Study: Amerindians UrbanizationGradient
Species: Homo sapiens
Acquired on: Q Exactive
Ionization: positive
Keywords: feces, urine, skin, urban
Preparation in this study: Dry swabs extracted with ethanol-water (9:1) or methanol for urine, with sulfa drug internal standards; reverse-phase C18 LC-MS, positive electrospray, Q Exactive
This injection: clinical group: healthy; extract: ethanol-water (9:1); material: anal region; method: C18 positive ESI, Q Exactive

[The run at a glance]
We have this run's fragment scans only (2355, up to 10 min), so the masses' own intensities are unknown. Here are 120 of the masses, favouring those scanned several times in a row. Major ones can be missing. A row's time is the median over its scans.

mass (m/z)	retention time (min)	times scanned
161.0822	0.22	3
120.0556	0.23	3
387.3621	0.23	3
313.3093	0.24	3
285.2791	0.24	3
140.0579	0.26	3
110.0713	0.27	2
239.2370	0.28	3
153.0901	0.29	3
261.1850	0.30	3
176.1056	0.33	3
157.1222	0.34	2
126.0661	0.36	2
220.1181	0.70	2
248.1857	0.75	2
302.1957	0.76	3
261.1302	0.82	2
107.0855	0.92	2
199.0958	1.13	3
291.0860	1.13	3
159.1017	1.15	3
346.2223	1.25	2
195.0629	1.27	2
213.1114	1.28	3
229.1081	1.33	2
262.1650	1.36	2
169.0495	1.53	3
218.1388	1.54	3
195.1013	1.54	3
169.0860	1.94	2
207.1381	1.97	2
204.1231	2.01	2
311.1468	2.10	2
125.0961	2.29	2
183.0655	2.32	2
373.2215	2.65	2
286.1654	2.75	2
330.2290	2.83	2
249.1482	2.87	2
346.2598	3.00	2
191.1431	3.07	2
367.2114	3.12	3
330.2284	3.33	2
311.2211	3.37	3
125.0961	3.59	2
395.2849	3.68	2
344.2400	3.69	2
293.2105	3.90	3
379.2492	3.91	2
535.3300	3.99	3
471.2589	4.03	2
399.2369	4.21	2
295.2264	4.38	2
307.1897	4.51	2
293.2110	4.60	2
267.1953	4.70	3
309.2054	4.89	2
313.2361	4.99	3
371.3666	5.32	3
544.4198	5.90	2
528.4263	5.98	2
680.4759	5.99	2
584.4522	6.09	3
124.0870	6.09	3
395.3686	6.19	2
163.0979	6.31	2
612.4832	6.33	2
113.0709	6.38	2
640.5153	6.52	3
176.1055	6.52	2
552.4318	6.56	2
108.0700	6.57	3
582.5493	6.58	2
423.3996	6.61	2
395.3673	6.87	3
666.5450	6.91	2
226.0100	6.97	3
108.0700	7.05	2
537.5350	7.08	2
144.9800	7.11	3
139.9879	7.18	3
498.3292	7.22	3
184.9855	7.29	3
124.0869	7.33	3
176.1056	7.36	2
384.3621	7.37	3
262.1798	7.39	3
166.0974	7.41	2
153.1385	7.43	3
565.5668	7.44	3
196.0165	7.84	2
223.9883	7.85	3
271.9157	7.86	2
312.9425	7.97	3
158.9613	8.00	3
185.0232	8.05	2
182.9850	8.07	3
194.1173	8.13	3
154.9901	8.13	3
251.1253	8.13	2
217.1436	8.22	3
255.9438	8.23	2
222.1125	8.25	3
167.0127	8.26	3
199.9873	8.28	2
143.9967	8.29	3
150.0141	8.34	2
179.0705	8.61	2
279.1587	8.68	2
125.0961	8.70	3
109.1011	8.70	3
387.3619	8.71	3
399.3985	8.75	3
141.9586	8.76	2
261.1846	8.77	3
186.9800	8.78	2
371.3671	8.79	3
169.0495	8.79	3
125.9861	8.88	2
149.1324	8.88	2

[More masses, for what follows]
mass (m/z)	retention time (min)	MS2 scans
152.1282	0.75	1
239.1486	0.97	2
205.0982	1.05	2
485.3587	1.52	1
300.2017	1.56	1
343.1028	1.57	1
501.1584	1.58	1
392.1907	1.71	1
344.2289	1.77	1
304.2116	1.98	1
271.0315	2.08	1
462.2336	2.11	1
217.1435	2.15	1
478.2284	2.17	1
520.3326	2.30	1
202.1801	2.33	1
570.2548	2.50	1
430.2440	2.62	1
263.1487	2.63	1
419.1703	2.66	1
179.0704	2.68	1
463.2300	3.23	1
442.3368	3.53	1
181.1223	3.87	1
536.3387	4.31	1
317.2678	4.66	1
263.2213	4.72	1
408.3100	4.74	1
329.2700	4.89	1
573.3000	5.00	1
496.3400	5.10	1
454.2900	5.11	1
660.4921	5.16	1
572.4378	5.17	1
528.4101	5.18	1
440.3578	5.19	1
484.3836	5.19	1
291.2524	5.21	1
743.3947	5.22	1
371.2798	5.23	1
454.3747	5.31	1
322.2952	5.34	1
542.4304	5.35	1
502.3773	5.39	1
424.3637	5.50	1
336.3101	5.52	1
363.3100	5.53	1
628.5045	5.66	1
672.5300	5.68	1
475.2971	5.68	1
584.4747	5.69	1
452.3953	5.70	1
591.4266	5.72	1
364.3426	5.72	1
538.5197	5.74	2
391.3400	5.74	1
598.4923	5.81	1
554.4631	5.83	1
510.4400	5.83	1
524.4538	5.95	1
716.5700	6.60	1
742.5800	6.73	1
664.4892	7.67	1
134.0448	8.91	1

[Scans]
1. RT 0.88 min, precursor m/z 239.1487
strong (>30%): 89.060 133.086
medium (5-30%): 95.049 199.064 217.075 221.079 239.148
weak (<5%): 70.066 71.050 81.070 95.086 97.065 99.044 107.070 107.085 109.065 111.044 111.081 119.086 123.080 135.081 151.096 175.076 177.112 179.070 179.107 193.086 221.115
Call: Likely pentaethylene glycol, OCCOCCOCCOCCOCCO (C10H22O6, [M+H]+). Likely class: Organooxygen compounds.
Peak formulas, by exact mass:
  81.070: C6H9+
  89.060: C4H9O2+
  95.049: C6H7O+
  99.044: C5H7O2+
  239.148: precursor
Chance of each structure for C10H22O6 [M+H]+:
  76% pentaethylene glycol, OCCOCCOCCOCCOCCO
  24% none of these

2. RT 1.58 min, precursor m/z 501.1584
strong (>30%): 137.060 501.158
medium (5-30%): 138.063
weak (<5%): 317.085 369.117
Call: Tentatively Kelampayoside A, COc1cc(OC2OC(COC3OCC(O)(CO)C3O)C(O)C(O)C2O)cc(OC)c1OC or a related isomer (C20H30O13, [M+Na]+).
Peak formulas, by exact mass:
  137.060: C8H9O2+
  501.158: precursor
Chance of each structure for C20H30O13 [M+Na]+:
  10% Kelampayoside A, COc1cc(OC2OC(COC3OCC(O)(CO)C3O)C(O)C(O)C2O)cc(OC)c1OC
  5% COc1cc(OC2OC(COC3OCC(O)C(O)C3O)C(O)C(O)C2O)cc(OC)c1OC
  85% none of these

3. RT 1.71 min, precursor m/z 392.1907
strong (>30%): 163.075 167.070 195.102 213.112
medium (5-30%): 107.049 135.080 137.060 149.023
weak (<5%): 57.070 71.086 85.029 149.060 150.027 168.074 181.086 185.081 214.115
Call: Tentatively Dihydrosyringin, COc1cc(CCCO)cc(OC)c1OC1OC(CO)C(O)C(O)C1O or a related isomer (C17H26O9, [M+NH4]+). Likely class: Organooxygen compounds.
Peak formulas, by exact mass:
  107.049: C7H7O+
  137.060: C8H9O2+
  149.023: C8H5O3+
  163.075: C10H11O2+
  167.070: C9H11O3+
  195.102: C11H15O3+
  213.112: C11H17O4+

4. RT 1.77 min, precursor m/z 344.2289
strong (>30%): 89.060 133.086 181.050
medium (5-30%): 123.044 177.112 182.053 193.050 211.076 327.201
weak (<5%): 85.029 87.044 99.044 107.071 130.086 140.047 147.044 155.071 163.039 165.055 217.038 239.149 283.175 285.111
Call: Likely heptaethylene glycol, OCCOCCOCCOCCOCCOCCOCCO (C14H30O8, [M+NH4]+).
Peak formulas, by exact mass:
  89.060: C4H9O2+
  123.044: C7H7O2+
  165.055: C9H9O3+
  177.112: C8H17O4+
  327.201: C14H31O8+ (loss of NH3)
Chance of each structure for C14H30O8 [M+NH4]+:
  78% heptaethylene glycol, OCCOCCOCCOCCOCCOCCOCCO
  22% none of these

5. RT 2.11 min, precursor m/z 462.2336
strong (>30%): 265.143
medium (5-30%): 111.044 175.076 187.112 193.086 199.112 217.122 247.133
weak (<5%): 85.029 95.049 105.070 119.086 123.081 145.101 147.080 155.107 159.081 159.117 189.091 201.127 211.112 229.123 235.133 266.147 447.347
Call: Tentatively dihydrophaseic acid 4-O-glucoside, CC(C=CC1(O)C2(C)COC1(C)CC(OC1OC(CO)C(O)C(O)C1O)C2)=CC(=O)O or a related isomer (C21H32O10, [M+NH4]+).
Peak formulas, by exact mass:
  111.044: C6H7O2+
  159.081: C11H11O+
  175.076: C11H11O2+
  187.112: C13H15O+
  193.086: C11H13O3+
  199.112: C14H15O+
  217.122: C14H17O2+
  229.123: C15H17O2+
  247.133: C15H19O3+
  265.143: C15H21O4+
Chance of each structure for C21H32O10 [M+NH4]+:
  42% dihydrophaseic acid 4-O-glucoside, CC(C=CC1(O)C2(C)COC1(C)CC(OC1OC(CO)C(O)C(O)C1O)C2)=CC(=O)O
  11% CC1C2(OC3OC(CO)C(O)C(O)C3O)CC34CC(=O)OC3(CC(O)C4C)C1(C)CO2
  47% none of these

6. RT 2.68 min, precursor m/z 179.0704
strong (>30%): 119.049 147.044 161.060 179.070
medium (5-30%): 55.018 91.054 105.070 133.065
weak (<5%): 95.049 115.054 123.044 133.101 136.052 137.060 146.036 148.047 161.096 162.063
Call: Coniferyl aldehyde, C10H10O3, [M+H]+, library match (level 2). SMILES COc1cc(C=CC=O)ccc1O.
Peak formulas, by exact mass:
  55.018: C3H3O+
  91.054: C7H7+ benzyl/tropylium
  95.049: C6H7O+ (loss of C4H4O2)
  105.070: C8H9+ (loss of C2H2O3)
  115.054: C9H7+ (loss of CH2O2 + H2O)
  119.049: C8H7O+ (loss of C2H4O2)
  123.044: C7H7O2+ (loss of C3H4O)
  133.065: C9H9O+ (loss of CH2O2)
  137.060: C8H9O2+ (loss of C2H2O)
  147.044: C9H7O2+ coumaroyl acylium
  161.060: C10H9O2+ (loss of H2O)
  179.070: precursor

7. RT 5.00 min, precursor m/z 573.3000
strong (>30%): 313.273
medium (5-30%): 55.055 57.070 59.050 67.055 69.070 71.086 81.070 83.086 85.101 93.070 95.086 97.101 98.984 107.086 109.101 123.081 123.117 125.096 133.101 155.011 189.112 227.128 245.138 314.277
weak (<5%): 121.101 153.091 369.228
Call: A weak lead: LPI 16:0, C25H49O12P, [M+H]+. This scan alone may not settle the call.
Peak formulas, by exact mass:
  55.055: C4H7+
  57.070: C4H9+
  59.050: C3H7O+
  67.055: C5H7+
  69.070: C5H9+
  71.086: C5H11+
  81.070: C6H9+
  83.086: C6H11+
  85.101: C6H13+
  93.070: C7H9+
  95.086: C7H11+
  97.101: C7H13+
  98.984: H4O4P+
  107.086: C8H11+
  109.101: C8H13+
  123.117: C9H15+
  153.091: C9H13O2+
  155.011: C3H8O5P+
  189.112: C9H17O4+
  227.128: C12H19O4+
  245.138: C12H21O5+
  313.273: C19H37O3+

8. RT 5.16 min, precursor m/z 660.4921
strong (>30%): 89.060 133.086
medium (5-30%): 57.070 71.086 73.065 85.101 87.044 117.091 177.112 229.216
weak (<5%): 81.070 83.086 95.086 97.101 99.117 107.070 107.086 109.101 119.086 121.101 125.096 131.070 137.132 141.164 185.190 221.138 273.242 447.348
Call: Tentatively CCCCCCCCCCOCCOCCOCCOCCOCCOCCOCCOCCOCCOCCOCCO or a related isomer (C32H66O12, [M+NH4]+). Likely class: Organooxygen compounds.
Peak formulas, by exact mass:
  57.070: C4H9+
  71.086: C5H11+
  73.065: C4H9O+
  83.086: C6H11+
  85.101: C6H13+
  87.044: C4H7O2+
  89.060: C4H9O2+
  117.091: C6H13O2+
  177.112: C8H17O4+
  229.216: C14H29O2+

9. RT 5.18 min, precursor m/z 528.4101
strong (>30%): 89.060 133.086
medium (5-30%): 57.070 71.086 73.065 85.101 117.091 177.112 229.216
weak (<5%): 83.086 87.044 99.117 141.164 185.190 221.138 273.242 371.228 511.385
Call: [M+NH4]+ of C26H54O9; probably CCCCCCCCCCOCCOCCOCCOCCOCCOCCOCCOCCO or a near isomer. Likely class: Organooxygen compounds.
Peak formulas, by exact mass:
  57.070: C4H9+
  71.086: C5H11+
  73.065: C4H9O+
  85.101: C6H13+
  87.044: C4H7O2+
  89.060: C4H9O2+
  117.091: C6H13O2+
  177.112: C8H17O4+
  229.216: C14H29O2+
  511.385: C26H55O9+ (loss of NH3)

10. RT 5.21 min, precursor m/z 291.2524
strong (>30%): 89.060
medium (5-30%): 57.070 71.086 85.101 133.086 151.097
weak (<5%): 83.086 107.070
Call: Tentatively 2-[2-(2-decoxyethoxy)ethoxy]ethanol, CCCCCCCCCCOCCOCCOCCO or a related isomer (C16H34O4, [M+H]+).
Peak formulas, by exact mass:
  57.070: C4H9+
  71.086: C5H11+
  85.101: C6H13+
  107.070: C4H11O3+
  151.097: C6H15O4+

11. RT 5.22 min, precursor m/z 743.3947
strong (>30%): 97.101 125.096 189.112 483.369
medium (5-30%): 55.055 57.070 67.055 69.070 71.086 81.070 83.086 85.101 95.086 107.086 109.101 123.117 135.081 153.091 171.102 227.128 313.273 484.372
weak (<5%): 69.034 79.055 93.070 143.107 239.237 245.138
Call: A weak lead: PI 25:1;O2, C34H63O15P, [M+H]+.
Peak formulas, by exact mass:
  55.055: C4H7+
  57.070: C4H9+
  67.055: C5H7+
  69.034: C4H5O+
  69.070: C5H9+
  71.086: C5H11+
  79.055: C6H7+
  81.070: C6H9+
  83.086: C6H11+
  85.101: C6H13+
  93.070: C7H9+
  95.086: C7H11+
  97.101: C7H13+
  107.086: C8H11+
  109.101: C8H13+
  123.117: C9H15+
  143.107: C8H15O2+
  153.091: C9H13O2+
  171.102: C9H15O3+
  189.112: C9H17O4+
  227.128: C12H19O4+
  239.237: C16H31O+
  313.273: C19H37O3+
  483.369: C28H51O6+

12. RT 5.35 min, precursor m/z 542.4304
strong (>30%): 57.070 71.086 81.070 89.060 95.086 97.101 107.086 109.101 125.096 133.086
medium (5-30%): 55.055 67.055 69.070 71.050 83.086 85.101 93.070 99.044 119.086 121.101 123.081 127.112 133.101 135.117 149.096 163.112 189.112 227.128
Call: Tentatively CCCCCCCCCCCOCCOCCOCCOCCOCCOCCOCCOCCO or a related isomer (C27H56O9, [M+NH4]+). Likely class: Organooxygen compounds.
Peak formulas, by exact mass:
  55.055: C4H7+
  57.070: C4H9+
  67.055: C5H7+
  69.070: C5H9+
  71.050: C4H7O+
  71.086: C5H11+
  81.070: C6H9+
  83.086: C6H11+
  85.101: C6H13+
  89.060: C4H9O2+
  93.070: C7H9+
  95.086: C7H11+
  97.101: C7H13+
  99.044: C5H7O2+
  107.086: C8H11+
  109.101: C8H13+
  119.086: C9H11+
  127.112: C8H15O+
  135.117: C10H15+
  163.112: C11H15O+
  189.112: C9H17O4+
  227.128: C12H19O4+
Chance of each structure for C27H56O9 [M+NH4]+:
  42% CCCCCCCCCCCOCCOCCOCCOCCOCCOCCOCCOCCO
  58% none of these

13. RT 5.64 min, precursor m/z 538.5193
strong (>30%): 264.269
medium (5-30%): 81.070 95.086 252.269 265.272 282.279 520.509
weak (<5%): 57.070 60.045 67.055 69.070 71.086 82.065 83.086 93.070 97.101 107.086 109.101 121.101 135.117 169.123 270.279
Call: Cer 18:1;O2/16:0, C34H67NO3, [M+H]+; ceramide by its class-specific fragments. Double-bond positions are not determined.
Peak formulas, by exact mass:
  81.070: C6H9+
  82.065: C5H8N+
  95.086: C7H11+
  252.269: C17H34N+
  264.269: C18H34N+
  282.279: C18H36NO+
  520.509: C34H66NO2+ (loss of H2O)

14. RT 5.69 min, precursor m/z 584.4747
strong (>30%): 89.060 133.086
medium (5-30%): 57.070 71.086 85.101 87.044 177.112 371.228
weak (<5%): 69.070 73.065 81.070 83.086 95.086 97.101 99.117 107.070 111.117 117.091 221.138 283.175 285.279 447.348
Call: Tentatively CCCCCCCCCCCCCCOCCOCCOCCOCCOCCOCCOCCOCCO or a related isomer (C30H62O9, [M+NH4]+). Likely class: Organooxygen compounds.
Peak formulas, by exact mass:
  57.070: C4H9+
  71.086: C5H11+
  73.065: C4H9O+
  85.101: C6H13+
  87.044: C4H7O2+
  89.060: C4H9O2+
  97.101: C7H13+
  177.112: C8H17O4+
  371.228: C16H35O9+

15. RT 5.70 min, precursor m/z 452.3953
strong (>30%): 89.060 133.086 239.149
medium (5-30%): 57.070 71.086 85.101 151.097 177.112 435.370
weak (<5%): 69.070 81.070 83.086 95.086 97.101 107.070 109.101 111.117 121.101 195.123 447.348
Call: [M+NH4]+ of C24H50O6; probably CCCCCCCCCCCCCCOCCOCCOCCOCCOCCO or a near isomer.
Peak formulas, by exact mass:
  57.070: C4H9+
  71.086: C5H11+
  85.101: C6H13+
  95.086: C7H11+
  151.097: C6H15O4+
  195.123: C8H19O5+
  239.149: C10H23O6+
  435.370: C24H51O6+ (loss of NH3)

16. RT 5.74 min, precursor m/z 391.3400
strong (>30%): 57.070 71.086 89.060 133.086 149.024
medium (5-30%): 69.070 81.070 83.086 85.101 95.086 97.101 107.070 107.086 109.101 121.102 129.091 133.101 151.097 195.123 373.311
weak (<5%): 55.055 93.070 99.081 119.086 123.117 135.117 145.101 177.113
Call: Tentatively 2-[2-[2-(2-tetradecoxyethoxy)ethoxy]ethoxy]ethanol, CCCCCCCCCCCCCCOCCOCCOCCOCCO or a related isomer (C22H46O5, [M+H]+).
Peak formulas, by exact mass:
  55.055: C4H7+
  57.070: C4H9+
  69.070: C5H9+
  71.086: C5H11+
  81.070: C6H9+
  83.086: C6H11+
  85.101: C6H13+
  93.070: C7H9+
  95.086: C7H11+
  97.101: C7H13+
  99.081: C6H11O+
  107.070: C4H11O3+
  107.086: C8H11+
  109.101: C8H13+
  119.086: C9H11+
  123.117: C9H15+
  129.091: C7H13O2+
  135.117: C10H15+
  145.101: C11H13+
  151.097: C6H15O4+
  195.123: C8H19O5+

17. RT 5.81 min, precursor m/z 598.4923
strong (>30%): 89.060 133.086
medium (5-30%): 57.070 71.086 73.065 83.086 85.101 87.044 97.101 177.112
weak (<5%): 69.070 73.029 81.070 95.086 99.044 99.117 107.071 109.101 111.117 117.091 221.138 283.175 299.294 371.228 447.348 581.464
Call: Tentatively CCCCCCCCCCCCCCCOCCOCCOCCOCCOCCOCCOCCOCCO or a related isomer (C31H64O9, [M+NH4]+). Likely class: Organooxygen compounds.
Peak formulas, by exact mass:
  57.070: C4H9+
  69.070: C5H9+
  71.086: C5H11+
  73.065: C4H9O+
  83.086: C6H11+
  85.101: C6H13+
  87.044: C4H7O2+
  97.101: C7H13+
  117.091: C6H13O2+

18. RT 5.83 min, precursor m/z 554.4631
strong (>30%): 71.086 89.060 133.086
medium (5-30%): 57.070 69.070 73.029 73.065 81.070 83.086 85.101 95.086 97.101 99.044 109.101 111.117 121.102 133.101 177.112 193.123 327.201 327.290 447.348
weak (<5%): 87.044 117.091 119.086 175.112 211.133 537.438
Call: Tentatively CCCCCCCCCCCCCCCOCCOCCOCCOCCOCCOCCOCCO or a related isomer (C29H60O8, [M+NH4]+).
Peak formulas, by exact mass:
  57.070: C4H9+
  69.070: C5H9+
  71.086: C5H11+
  73.029: C3H5O2+
  73.065: C4H9O+
  81.070: C6H9+
  83.086: C6H11+
  85.101: C6H13+
  87.044: C4H7O2+
  95.086: C7H11+
  97.101: C7H13+
  99.044: C5H7O2+
  109.101: C8H13+
  111.117: C8H15+
  117.091: C6H13O2+
  119.086: C9H11+
  175.112: C12H15O+
  193.123: C12H17O2+
  211.133: C12H19O3+
  327.201: C14H31O8+
  537.438: C29H61O8+ (loss of NH3)

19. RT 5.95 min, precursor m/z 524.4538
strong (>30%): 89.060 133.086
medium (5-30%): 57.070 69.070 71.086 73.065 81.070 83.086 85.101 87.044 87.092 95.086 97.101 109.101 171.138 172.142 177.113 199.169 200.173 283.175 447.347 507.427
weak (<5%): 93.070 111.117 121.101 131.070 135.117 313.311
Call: Tentatively CCCCCCCCCCCCCCCCOCCOCCOCCOCCOCCOCCO or a related isomer (C28H58O7, [M+NH4]+). Likely class: Organooxygen compounds.
Peak formulas, by exact mass:
  57.070: C4H9+
  69.070: C5H9+
  71.086: C5H11+
  73.065: C4H9O+
  81.070: C6H9+
  83.086: C6H11+
  85.101: C6H13+
  87.044: C4H7O2+
  95.086: C7H11+
  97.101: C7H13+
  109.101: C8H13+
  131.070: C6H11O3+
  171.138: C10H19O2+
  199.169: C12H23O2+
  283.175: C12H27O7+
  507.427: C28H59O7+ (loss of NH3)

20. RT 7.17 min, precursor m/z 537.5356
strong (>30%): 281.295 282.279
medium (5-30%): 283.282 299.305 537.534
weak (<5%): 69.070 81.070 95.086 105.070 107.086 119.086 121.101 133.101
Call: [M+H]+ of C34H68N2O2; probably N-[2-(hexadecanoylamino)ethyl]hexadecanamide, CCCCCCCCCCCCCCCC(=O)NCCNC(=O)CCCCCCCCCCCCCCC or a near isomer. Likely class: Fatty Acyls.
Peak formulas, by exact mass:
  281.295: C18H37N2+
  282.279: C18H36NO+
  299.305: C18H39N2O+
  537.534: precursor

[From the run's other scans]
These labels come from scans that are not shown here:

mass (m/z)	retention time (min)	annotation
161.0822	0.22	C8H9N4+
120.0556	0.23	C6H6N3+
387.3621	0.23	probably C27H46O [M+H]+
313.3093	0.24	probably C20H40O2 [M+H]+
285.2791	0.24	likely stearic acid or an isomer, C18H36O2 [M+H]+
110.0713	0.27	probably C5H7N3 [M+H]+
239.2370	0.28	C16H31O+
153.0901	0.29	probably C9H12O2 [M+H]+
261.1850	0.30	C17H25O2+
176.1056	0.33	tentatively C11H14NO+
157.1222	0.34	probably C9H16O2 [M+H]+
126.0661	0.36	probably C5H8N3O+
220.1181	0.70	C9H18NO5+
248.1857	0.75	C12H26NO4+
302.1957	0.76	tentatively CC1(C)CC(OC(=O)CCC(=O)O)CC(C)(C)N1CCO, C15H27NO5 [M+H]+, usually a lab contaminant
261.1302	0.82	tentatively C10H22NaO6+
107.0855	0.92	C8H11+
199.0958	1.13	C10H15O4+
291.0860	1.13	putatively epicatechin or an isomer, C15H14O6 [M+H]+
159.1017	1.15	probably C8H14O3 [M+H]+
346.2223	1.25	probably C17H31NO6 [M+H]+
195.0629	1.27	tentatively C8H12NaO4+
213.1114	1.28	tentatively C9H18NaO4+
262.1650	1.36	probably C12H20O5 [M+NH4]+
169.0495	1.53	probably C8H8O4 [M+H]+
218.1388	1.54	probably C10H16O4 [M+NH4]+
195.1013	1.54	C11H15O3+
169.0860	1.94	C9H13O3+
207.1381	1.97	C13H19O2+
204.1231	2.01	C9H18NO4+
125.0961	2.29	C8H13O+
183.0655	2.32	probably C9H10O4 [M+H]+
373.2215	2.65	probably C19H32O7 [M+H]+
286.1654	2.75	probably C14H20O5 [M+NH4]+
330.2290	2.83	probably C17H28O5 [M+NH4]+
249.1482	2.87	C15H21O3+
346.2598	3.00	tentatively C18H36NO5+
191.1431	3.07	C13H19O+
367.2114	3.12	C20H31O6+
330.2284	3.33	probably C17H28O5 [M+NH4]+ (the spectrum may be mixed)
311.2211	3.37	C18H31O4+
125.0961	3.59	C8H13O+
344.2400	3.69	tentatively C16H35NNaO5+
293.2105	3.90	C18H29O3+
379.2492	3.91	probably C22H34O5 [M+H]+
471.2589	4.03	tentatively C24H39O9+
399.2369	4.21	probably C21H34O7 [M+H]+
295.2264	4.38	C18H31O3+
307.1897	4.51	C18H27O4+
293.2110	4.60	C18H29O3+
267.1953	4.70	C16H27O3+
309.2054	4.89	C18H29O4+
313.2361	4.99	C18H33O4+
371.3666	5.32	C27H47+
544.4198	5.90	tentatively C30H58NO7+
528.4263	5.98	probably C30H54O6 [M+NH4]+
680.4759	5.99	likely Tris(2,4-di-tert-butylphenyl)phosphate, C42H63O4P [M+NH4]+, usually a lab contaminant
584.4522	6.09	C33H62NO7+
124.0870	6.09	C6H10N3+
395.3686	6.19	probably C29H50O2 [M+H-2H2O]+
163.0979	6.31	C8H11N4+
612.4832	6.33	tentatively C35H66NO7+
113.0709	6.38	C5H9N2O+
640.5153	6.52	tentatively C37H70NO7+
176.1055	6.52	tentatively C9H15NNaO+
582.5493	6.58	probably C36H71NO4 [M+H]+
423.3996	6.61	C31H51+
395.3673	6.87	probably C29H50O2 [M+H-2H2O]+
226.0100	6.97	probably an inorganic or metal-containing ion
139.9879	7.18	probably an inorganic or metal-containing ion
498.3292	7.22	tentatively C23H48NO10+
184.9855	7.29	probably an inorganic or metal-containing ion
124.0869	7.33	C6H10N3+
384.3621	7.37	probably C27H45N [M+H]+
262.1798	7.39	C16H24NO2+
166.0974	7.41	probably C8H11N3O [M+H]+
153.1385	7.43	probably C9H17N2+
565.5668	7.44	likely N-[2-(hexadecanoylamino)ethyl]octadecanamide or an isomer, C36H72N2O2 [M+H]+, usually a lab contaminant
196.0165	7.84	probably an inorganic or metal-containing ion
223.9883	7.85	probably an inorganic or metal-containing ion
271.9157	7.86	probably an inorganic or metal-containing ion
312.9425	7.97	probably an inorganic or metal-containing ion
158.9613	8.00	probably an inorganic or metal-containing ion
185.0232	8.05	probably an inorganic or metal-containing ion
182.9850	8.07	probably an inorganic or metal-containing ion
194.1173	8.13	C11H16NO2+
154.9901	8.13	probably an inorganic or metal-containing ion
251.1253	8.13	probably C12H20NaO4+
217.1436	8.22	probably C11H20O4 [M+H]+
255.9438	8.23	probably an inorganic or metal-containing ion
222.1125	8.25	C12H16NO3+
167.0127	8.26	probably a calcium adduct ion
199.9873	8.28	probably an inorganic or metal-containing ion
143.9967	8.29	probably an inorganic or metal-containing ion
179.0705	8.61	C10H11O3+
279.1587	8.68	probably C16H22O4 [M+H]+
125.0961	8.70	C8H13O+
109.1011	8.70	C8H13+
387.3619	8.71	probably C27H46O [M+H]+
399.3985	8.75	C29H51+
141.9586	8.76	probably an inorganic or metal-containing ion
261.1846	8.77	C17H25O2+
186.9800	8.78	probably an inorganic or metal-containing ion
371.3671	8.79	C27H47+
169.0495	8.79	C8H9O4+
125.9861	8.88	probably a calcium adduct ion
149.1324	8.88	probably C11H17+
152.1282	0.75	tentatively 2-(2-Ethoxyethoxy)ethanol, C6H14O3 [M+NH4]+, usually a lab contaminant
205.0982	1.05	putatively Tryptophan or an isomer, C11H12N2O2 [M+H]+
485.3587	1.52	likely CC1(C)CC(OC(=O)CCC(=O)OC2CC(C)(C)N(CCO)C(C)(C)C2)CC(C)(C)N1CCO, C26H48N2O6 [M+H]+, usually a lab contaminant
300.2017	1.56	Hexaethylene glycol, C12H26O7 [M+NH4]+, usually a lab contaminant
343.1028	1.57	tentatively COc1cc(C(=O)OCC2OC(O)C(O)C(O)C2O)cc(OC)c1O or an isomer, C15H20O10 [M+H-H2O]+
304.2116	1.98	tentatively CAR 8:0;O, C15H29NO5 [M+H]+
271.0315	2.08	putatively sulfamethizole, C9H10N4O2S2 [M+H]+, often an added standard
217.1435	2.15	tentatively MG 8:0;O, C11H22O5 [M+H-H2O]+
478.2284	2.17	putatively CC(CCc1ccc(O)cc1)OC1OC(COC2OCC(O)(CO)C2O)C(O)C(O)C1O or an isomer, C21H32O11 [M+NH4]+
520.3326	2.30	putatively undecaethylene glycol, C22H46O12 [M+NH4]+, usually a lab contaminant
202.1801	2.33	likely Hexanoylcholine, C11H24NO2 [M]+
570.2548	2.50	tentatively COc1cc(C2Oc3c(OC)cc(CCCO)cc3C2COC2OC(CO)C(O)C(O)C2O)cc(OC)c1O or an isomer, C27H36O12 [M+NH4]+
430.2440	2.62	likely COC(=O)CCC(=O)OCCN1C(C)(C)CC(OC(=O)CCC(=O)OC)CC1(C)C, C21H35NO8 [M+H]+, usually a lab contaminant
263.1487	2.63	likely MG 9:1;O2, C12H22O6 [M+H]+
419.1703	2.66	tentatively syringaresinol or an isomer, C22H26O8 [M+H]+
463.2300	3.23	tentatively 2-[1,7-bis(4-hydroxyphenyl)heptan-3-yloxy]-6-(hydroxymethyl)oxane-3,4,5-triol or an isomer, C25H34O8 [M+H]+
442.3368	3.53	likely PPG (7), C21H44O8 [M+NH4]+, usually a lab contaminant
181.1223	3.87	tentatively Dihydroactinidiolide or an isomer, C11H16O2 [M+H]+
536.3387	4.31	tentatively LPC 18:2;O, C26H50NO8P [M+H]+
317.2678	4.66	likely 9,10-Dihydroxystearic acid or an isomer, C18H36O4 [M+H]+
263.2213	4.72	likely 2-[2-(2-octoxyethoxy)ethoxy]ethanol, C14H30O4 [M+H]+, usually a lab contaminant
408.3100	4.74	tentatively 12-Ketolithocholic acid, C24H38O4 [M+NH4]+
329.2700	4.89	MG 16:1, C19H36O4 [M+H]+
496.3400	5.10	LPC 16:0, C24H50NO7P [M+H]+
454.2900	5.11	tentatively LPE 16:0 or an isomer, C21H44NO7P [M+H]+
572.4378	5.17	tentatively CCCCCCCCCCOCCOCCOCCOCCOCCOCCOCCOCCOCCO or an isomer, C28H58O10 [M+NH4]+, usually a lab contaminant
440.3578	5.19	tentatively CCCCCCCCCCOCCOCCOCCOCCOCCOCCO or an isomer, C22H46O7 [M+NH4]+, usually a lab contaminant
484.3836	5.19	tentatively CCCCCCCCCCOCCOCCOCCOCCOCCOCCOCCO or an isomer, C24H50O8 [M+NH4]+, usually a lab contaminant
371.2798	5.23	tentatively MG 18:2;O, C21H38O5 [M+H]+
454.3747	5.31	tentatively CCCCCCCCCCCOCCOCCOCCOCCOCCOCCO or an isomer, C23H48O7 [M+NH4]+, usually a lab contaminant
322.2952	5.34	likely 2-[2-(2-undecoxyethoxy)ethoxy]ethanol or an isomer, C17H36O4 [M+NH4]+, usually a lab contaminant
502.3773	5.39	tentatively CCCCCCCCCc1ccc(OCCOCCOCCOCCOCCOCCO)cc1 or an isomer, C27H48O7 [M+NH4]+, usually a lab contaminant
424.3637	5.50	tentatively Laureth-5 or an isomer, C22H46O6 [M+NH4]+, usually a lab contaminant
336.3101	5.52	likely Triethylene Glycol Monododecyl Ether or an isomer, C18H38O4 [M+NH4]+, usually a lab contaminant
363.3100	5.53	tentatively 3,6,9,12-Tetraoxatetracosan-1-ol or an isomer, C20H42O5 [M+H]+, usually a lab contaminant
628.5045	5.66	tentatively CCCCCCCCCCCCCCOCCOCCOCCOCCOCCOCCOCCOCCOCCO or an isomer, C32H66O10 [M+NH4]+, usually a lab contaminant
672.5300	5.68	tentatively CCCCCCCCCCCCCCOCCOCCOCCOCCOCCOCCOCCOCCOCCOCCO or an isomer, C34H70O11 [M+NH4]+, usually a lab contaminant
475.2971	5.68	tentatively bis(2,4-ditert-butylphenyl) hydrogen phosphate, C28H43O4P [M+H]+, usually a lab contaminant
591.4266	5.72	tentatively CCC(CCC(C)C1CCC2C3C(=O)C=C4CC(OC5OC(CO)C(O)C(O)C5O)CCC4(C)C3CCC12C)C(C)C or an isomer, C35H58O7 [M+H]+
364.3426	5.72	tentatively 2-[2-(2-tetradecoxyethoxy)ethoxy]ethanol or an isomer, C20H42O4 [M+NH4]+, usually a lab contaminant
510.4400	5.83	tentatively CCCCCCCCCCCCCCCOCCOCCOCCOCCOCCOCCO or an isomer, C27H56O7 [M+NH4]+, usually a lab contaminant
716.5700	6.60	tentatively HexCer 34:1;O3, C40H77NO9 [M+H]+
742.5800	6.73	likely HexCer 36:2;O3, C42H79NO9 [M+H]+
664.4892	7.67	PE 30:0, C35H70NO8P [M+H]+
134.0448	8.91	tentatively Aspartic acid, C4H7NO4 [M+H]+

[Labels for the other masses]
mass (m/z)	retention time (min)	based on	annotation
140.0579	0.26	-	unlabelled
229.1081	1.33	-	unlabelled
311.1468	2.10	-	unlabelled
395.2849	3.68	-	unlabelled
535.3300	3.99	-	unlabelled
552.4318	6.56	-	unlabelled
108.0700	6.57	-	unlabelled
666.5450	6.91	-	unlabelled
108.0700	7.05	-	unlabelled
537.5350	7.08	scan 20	likely N-[2-(hexadecanoylamino)ethyl]hexadecanamide or an isomer, C34H68N2O2 [M+H]+, usually a lab contaminant
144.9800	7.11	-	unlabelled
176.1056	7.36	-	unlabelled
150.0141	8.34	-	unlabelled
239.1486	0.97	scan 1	likely pentaethylene glycol, C10H22O6 [M+H]+, usually a lab contaminant
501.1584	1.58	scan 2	tentatively Kelampayoside A or an isomer, C20H30O13 [M+Na]+
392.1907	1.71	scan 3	tentatively Dihydrosyringin or an isomer, C17H26O9 [M+NH4]+
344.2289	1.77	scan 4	likely heptaethylene glycol, C14H30O8 [M+NH4]+, usually a lab contaminant
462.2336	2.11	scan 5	tentatively dihydrophaseic acid 4-O-glucoside or an isomer, C21H32O10 [M+NH4]+
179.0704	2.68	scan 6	putatively Coniferyl aldehyde, C10H10O3 [M+H]+
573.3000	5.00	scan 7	tentatively LPI 16:0, C25H49O12P [M+H]+
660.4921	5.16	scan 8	tentatively CCCCCCCCCCOCCOCCOCCOCCOCCOCCOCCOCCOCCOCCOCCO or an isomer, C32H66O12 [M+NH4]+, usually a lab contaminant
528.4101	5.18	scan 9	likely CCCCCCCCCCOCCOCCOCCOCCOCCOCCOCCOCCO or an isomer, C26H54O9 [M+NH4]+, usually a lab contaminant
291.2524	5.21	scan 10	tentatively 2-[2-(2-decoxyethoxy)ethoxy]ethanol or an isomer, C16H34O4 [M+H]+, usually a lab contaminant
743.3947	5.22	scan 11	tentatively PI 25:1;O2, C34H63O15P [M+H]+
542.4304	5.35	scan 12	tentatively CCCCCCCCCCCOCCOCCOCCOCCOCCOCCOCCOCCO or an isomer, C27H56O9 [M+NH4]+, usually a lab contaminant
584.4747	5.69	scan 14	tentatively CCCCCCCCCCCCCCOCCOCCOCCOCCOCCOCCOCCOCCO or an isomer, C30H62O9 [M+NH4]+, usually a lab contaminant
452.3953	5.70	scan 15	likely CCCCCCCCCCCCCCOCCOCCOCCOCCOCCO or an isomer, C24H50O6 [M+NH4]+, usually a lab contaminant
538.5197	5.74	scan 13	Cer 18:1;O2/16:0, C34H67NO3 [M+H]+
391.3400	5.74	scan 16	tentatively 2-[2-[2-(2-tetradecoxyethoxy)ethoxy]ethoxy]ethanol or an isomer, C22H46O5 [M+H]+, usually a lab contaminant
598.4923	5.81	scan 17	tentatively CCCCCCCCCCCCCCCOCCOCCOCCOCCOCCOCCOCCOCCO or an isomer, C31H64O9 [M+NH4]+, usually a lab contaminant
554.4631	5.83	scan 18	tentatively CCCCCCCCCCCCCCCOCCOCCOCCOCCOCCOCCOCCO or an isomer, C29H60O8 [M+NH4]+, usually a lab contaminant
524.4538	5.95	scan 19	tentatively CCCCCCCCCCCCCCCCOCCOCCOCCOCCOCCOCCO or an isomer, C28H58O7 [M+NH4]+, usually a lab contaminant

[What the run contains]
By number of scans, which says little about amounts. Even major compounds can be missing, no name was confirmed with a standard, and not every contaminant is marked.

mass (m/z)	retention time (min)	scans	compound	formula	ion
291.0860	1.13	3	putatively epicatechin or an isomer	C15H14O6	[M+H]+
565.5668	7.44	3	likely N-[2-(hexadecanoylamino)ethyl]octadecanamide or an isomer, usually a lab contaminant	C36H72N2O2	[M+H]+
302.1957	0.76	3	tentatively CC1(C)CC(OC(=O)CCC(=O)O)CC(C)(C)N1CCO, usually a lab contaminant	C15H27NO5	[M+H]+
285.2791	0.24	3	likely stearic acid or an isomer	C18H36O2	[M+H]+
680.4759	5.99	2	likely Tris(2,4-di-tert-butylphenyl)phosphate, usually a lab contaminant	C42H63O4P	[M+NH4]+
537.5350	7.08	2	likely N-[2-(hexadecanoylamino)ethyl]hexadecanamide or an isomer, usually a lab contaminant	C34H68N2O2	[M+H]+
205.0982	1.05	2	putatively Tryptophan or an isomer	C11H12N2O2	[M+H]+
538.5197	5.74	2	Cer 18:1;O2/16:0	C34H67NO3	[M+H]+
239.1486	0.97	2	likely pentaethylene glycol, usually a lab contaminant	C10H22O6	[M+H]+
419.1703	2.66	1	tentatively syringaresinol or an isomer	C22H26O8	[M+H]+
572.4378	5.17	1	tentatively CCCCCCCCCCOCCOCCOCCOCCOCCOCCOCCOCCOCCO or an isomer, usually a lab contaminant	C28H58O10	[M+NH4]+
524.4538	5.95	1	tentatively CCCCCCCCCCCCCCCCOCCOCCOCCOCCOCCOCCO or an isomer, usually a lab contaminant	C28H58O7	[M+NH4]+
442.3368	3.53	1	likely PPG (7), usually a lab contaminant	C21H44O8	[M+NH4]+
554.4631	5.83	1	tentatively CCCCCCCCCCCCCCCOCCOCCOCCOCCOCCOCCOCCO or an isomer, usually a lab contaminant	C29H60O8	[M+NH4]+
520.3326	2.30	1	putatively undecaethylene glycol, usually a lab contaminant	C22H46O12	[M+NH4]+
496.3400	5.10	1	LPC 16:0	C24H50NO7P	[M+H]+
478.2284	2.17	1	putatively CC(CCc1ccc(O)cc1)OC1OC(COC2OCC(O)(CO)C2O)C(O)C(O)C1O or an isomer	C21H32O11	[M+NH4]+
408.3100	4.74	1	tentatively 12-Ketolithocholic acid	C24H38O4	[M+NH4]+
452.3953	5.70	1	likely CCCCCCCCCCCCCCOCCOCCOCCOCCOCCO or an isomer, usually a lab contaminant	C24H50O6	[M+NH4]+
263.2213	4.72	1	likely 2-[2-(2-octoxyethoxy)ethoxy]ethanol, usually a lab contaminant	C14H30O4	[M+H]+
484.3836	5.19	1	tentatively CCCCCCCCCCOCCOCCOCCOCCOCCOCCOCCO or an isomer, usually a lab contaminant	C24H50O8	[M+NH4]+
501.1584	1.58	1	tentatively Kelampayoside A or an isomer	C20H30O13	[M+Na]+
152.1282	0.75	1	tentatively 2-(2-Ethoxyethoxy)ethanol, usually a lab contaminant	C6H14O3	[M+NH4]+
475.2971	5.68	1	tentatively bis(2,4-ditert-butylphenyl) hydrogen phosphate, usually a lab contaminant	C28H43O4P	[M+H]+
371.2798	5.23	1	tentatively MG 18:2;O	C21H38O5	[M+H]+
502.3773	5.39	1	tentatively CCCCCCCCCc1ccc(OCCOCCOCCOCCOCCOCCO)cc1 or an isomer, usually a lab contaminant	C27H48O7	[M+NH4]+
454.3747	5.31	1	tentatively CCCCCCCCCCCOCCOCCOCCOCCOCCOCCO or an isomer, usually a lab contaminant	C23H48O7	[M+NH4]+
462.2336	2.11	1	tentatively dihydrophaseic acid 4-O-glucoside or an isomer	C21H32O10	[M+NH4]+
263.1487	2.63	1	likely MG 9:1;O2	C12H22O6	[M+H]+
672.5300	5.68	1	tentatively CCCCCCCCCCCCCCOCCOCCOCCOCCOCCOCCOCCOCCOCCOCCO or an isomer, usually a lab contaminant	C34H70O11	[M+NH4]+
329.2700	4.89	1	MG 16:1	C19H36O4	[M+H]+
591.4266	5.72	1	tentatively CCC(CCC(C)C1CCC2C3C(=O)C=C4CC(OC5OC(CO)C(O)C(O)C5O)CCC4(C)C3CCC12C)C(C)C or an isomer	C35H58O7	[M+H]+
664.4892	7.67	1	PE 30:0	C35H70NO8P	[M+H]+
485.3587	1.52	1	likely CC1(C)CC(OC(=O)CCC(=O)OC2CC(C)(C)N(CCO)C(C)(C)C2)CC(C)(C)N1CCO, usually a lab contaminant	C26H48N2O6	[M+H]+
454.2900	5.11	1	tentatively LPE 16:0 or an isomer	C21H44NO7P	[M+H]+
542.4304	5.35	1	tentatively CCCCCCCCCCCOCCOCCOCCOCCOCCOCCOCCOCCO or an isomer, usually a lab contaminant	C27H56O9	[M+NH4]+
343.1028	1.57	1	tentatively COc1cc(C(=O)OCC2OC(O)C(O)C(O)C2O)cc(OC)c1O or an isomer	C15H20O10	[M+H-H2O]+
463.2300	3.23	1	tentatively 2-[1,7-bis(4-hydroxyphenyl)heptan-3-yloxy]-6-(hydroxymethyl)oxane-3,4,5-triol or an isomer	C25H34O8	[M+H]+
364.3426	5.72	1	tentatively 2-[2-(2-tetradecoxyethoxy)ethoxy]ethanol or an isomer, usually a lab contaminant	C20H42O4	[M+NH4]+
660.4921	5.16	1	tentatively CCCCCCCCCCOCCOCCOCCOCCOCCOCCOCCOCCOCCOCCOCCO or an isomer, usually a lab contaminant	C32H66O12	[M+NH4]+
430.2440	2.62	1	likely COC(=O)CCC(=O)OCCN1C(C)(C)CC(OC(=O)CCC(=O)OC)CC1(C)C, usually a lab contaminant	C21H35NO8	[M+H]+
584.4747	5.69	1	tentatively CCCCCCCCCCCCCCOCCOCCOCCOCCOCCOCCOCCOCCO or an isomer, usually a lab contaminant	C30H62O9	[M+NH4]+
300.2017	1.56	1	Hexaethylene glycol, usually a lab contaminant	C12H26O7	[M+NH4]+
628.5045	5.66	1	tentatively CCCCCCCCCCCCCCOCCOCCOCCOCCOCCOCCOCCOCCOCCO or an isomer, usually a lab contaminant	C32H66O10	[M+NH4]+
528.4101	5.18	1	likely CCCCCCCCCCOCCOCCOCCOCCOCCOCCOCCOCCO or an isomer, usually a lab contaminant	C26H54O9	[M+NH4]+
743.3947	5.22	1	tentatively PI 25:1;O2	C34H63O15P	[M+H]+
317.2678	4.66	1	likely 9,10-Dihydroxystearic acid or an isomer	C18H36O4	[M+H]+
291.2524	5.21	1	tentatively 2-[2-(2-decoxyethoxy)ethoxy]ethanol or an isomer, usually a lab contaminant	C16H34O4	[M+H]+
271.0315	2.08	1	putatively sulfamethizole, often an added standard	C9H10N4O2S2	[M+H]+
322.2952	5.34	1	likely 2-[2-(2-undecoxyethoxy)ethoxy]ethanol or an isomer, usually a lab contaminant	C17H36O4	[M+NH4]+
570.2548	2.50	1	tentatively COc1cc(C2Oc3c(OC)cc(CCCO)cc3C2COC2OC(CO)C(O)C(O)C2O)cc(OC)c1O or an isomer	C27H36O12	[M+NH4]+
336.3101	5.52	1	likely Triethylene Glycol Monododecyl Ether or an isomer, usually a lab contaminant	C18H38O4	[M+NH4]+
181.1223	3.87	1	tentatively Dihydroactinidiolide or an isomer	C11H16O2	[M+H]+
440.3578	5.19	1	tentatively CCCCCCCCCCOCCOCCOCCOCCOCCOCCO or an isomer, usually a lab contaminant	C22H46O7	[M+NH4]+
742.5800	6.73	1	likely HexCer 36:2;O3	C42H79NO9	[M+H]+
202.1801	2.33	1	likely Hexanoylcholine	C11H24NO2	[M]+
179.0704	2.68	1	putatively Coniferyl aldehyde	C10H10O3	[M+H]+
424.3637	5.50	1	tentatively Laureth-5 or an isomer, usually a lab contaminant	C22H46O6	[M+NH4]+
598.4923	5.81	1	tentatively CCCCCCCCCCCCCCCOCCOCCOCCOCCOCCOCCOCCOCCO or an isomer, usually a lab contaminant	C31H64O9	[M+NH4]+
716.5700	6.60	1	tentatively HexCer 34:1;O3	C40H77NO9	[M+H]+
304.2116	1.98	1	tentatively CAR 8:0;O	C15H29NO5	[M+H]+
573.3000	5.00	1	tentatively LPI 16:0	C25H49O12P	[M+H]+
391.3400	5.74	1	tentatively 2-[2-[2-(2-tetradecoxyethoxy)ethoxy]ethoxy]ethanol or an isomer, usually a lab contaminant	C22H46O5	[M+H]+
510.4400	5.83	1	tentatively CCCCCCCCCCCCCCCOCCOCCOCCOCCOCCOCCO or an isomer, usually a lab contaminant	C27H56O7	[M+NH4]+
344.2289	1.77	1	likely heptaethylene glycol, usually a lab contaminant	C14H30O8	[M+NH4]+
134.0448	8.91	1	tentatively Aspartic acid	C4H7NO4	[M+H]+
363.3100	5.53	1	tentatively 3,6,9,12-Tetraoxatetracosan-1-ol or an isomer, usually a lab contaminant	C20H42O5	[M+H]+
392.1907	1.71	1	tentatively Dihydrosyringin or an isomer	C17H26O9	[M+NH4]+
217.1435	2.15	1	tentatively MG 8:0;O	C11H22O5	[M+H-H2O]+
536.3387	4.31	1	tentatively LPC 18:2;O	C26H50NO8P	[M+H]+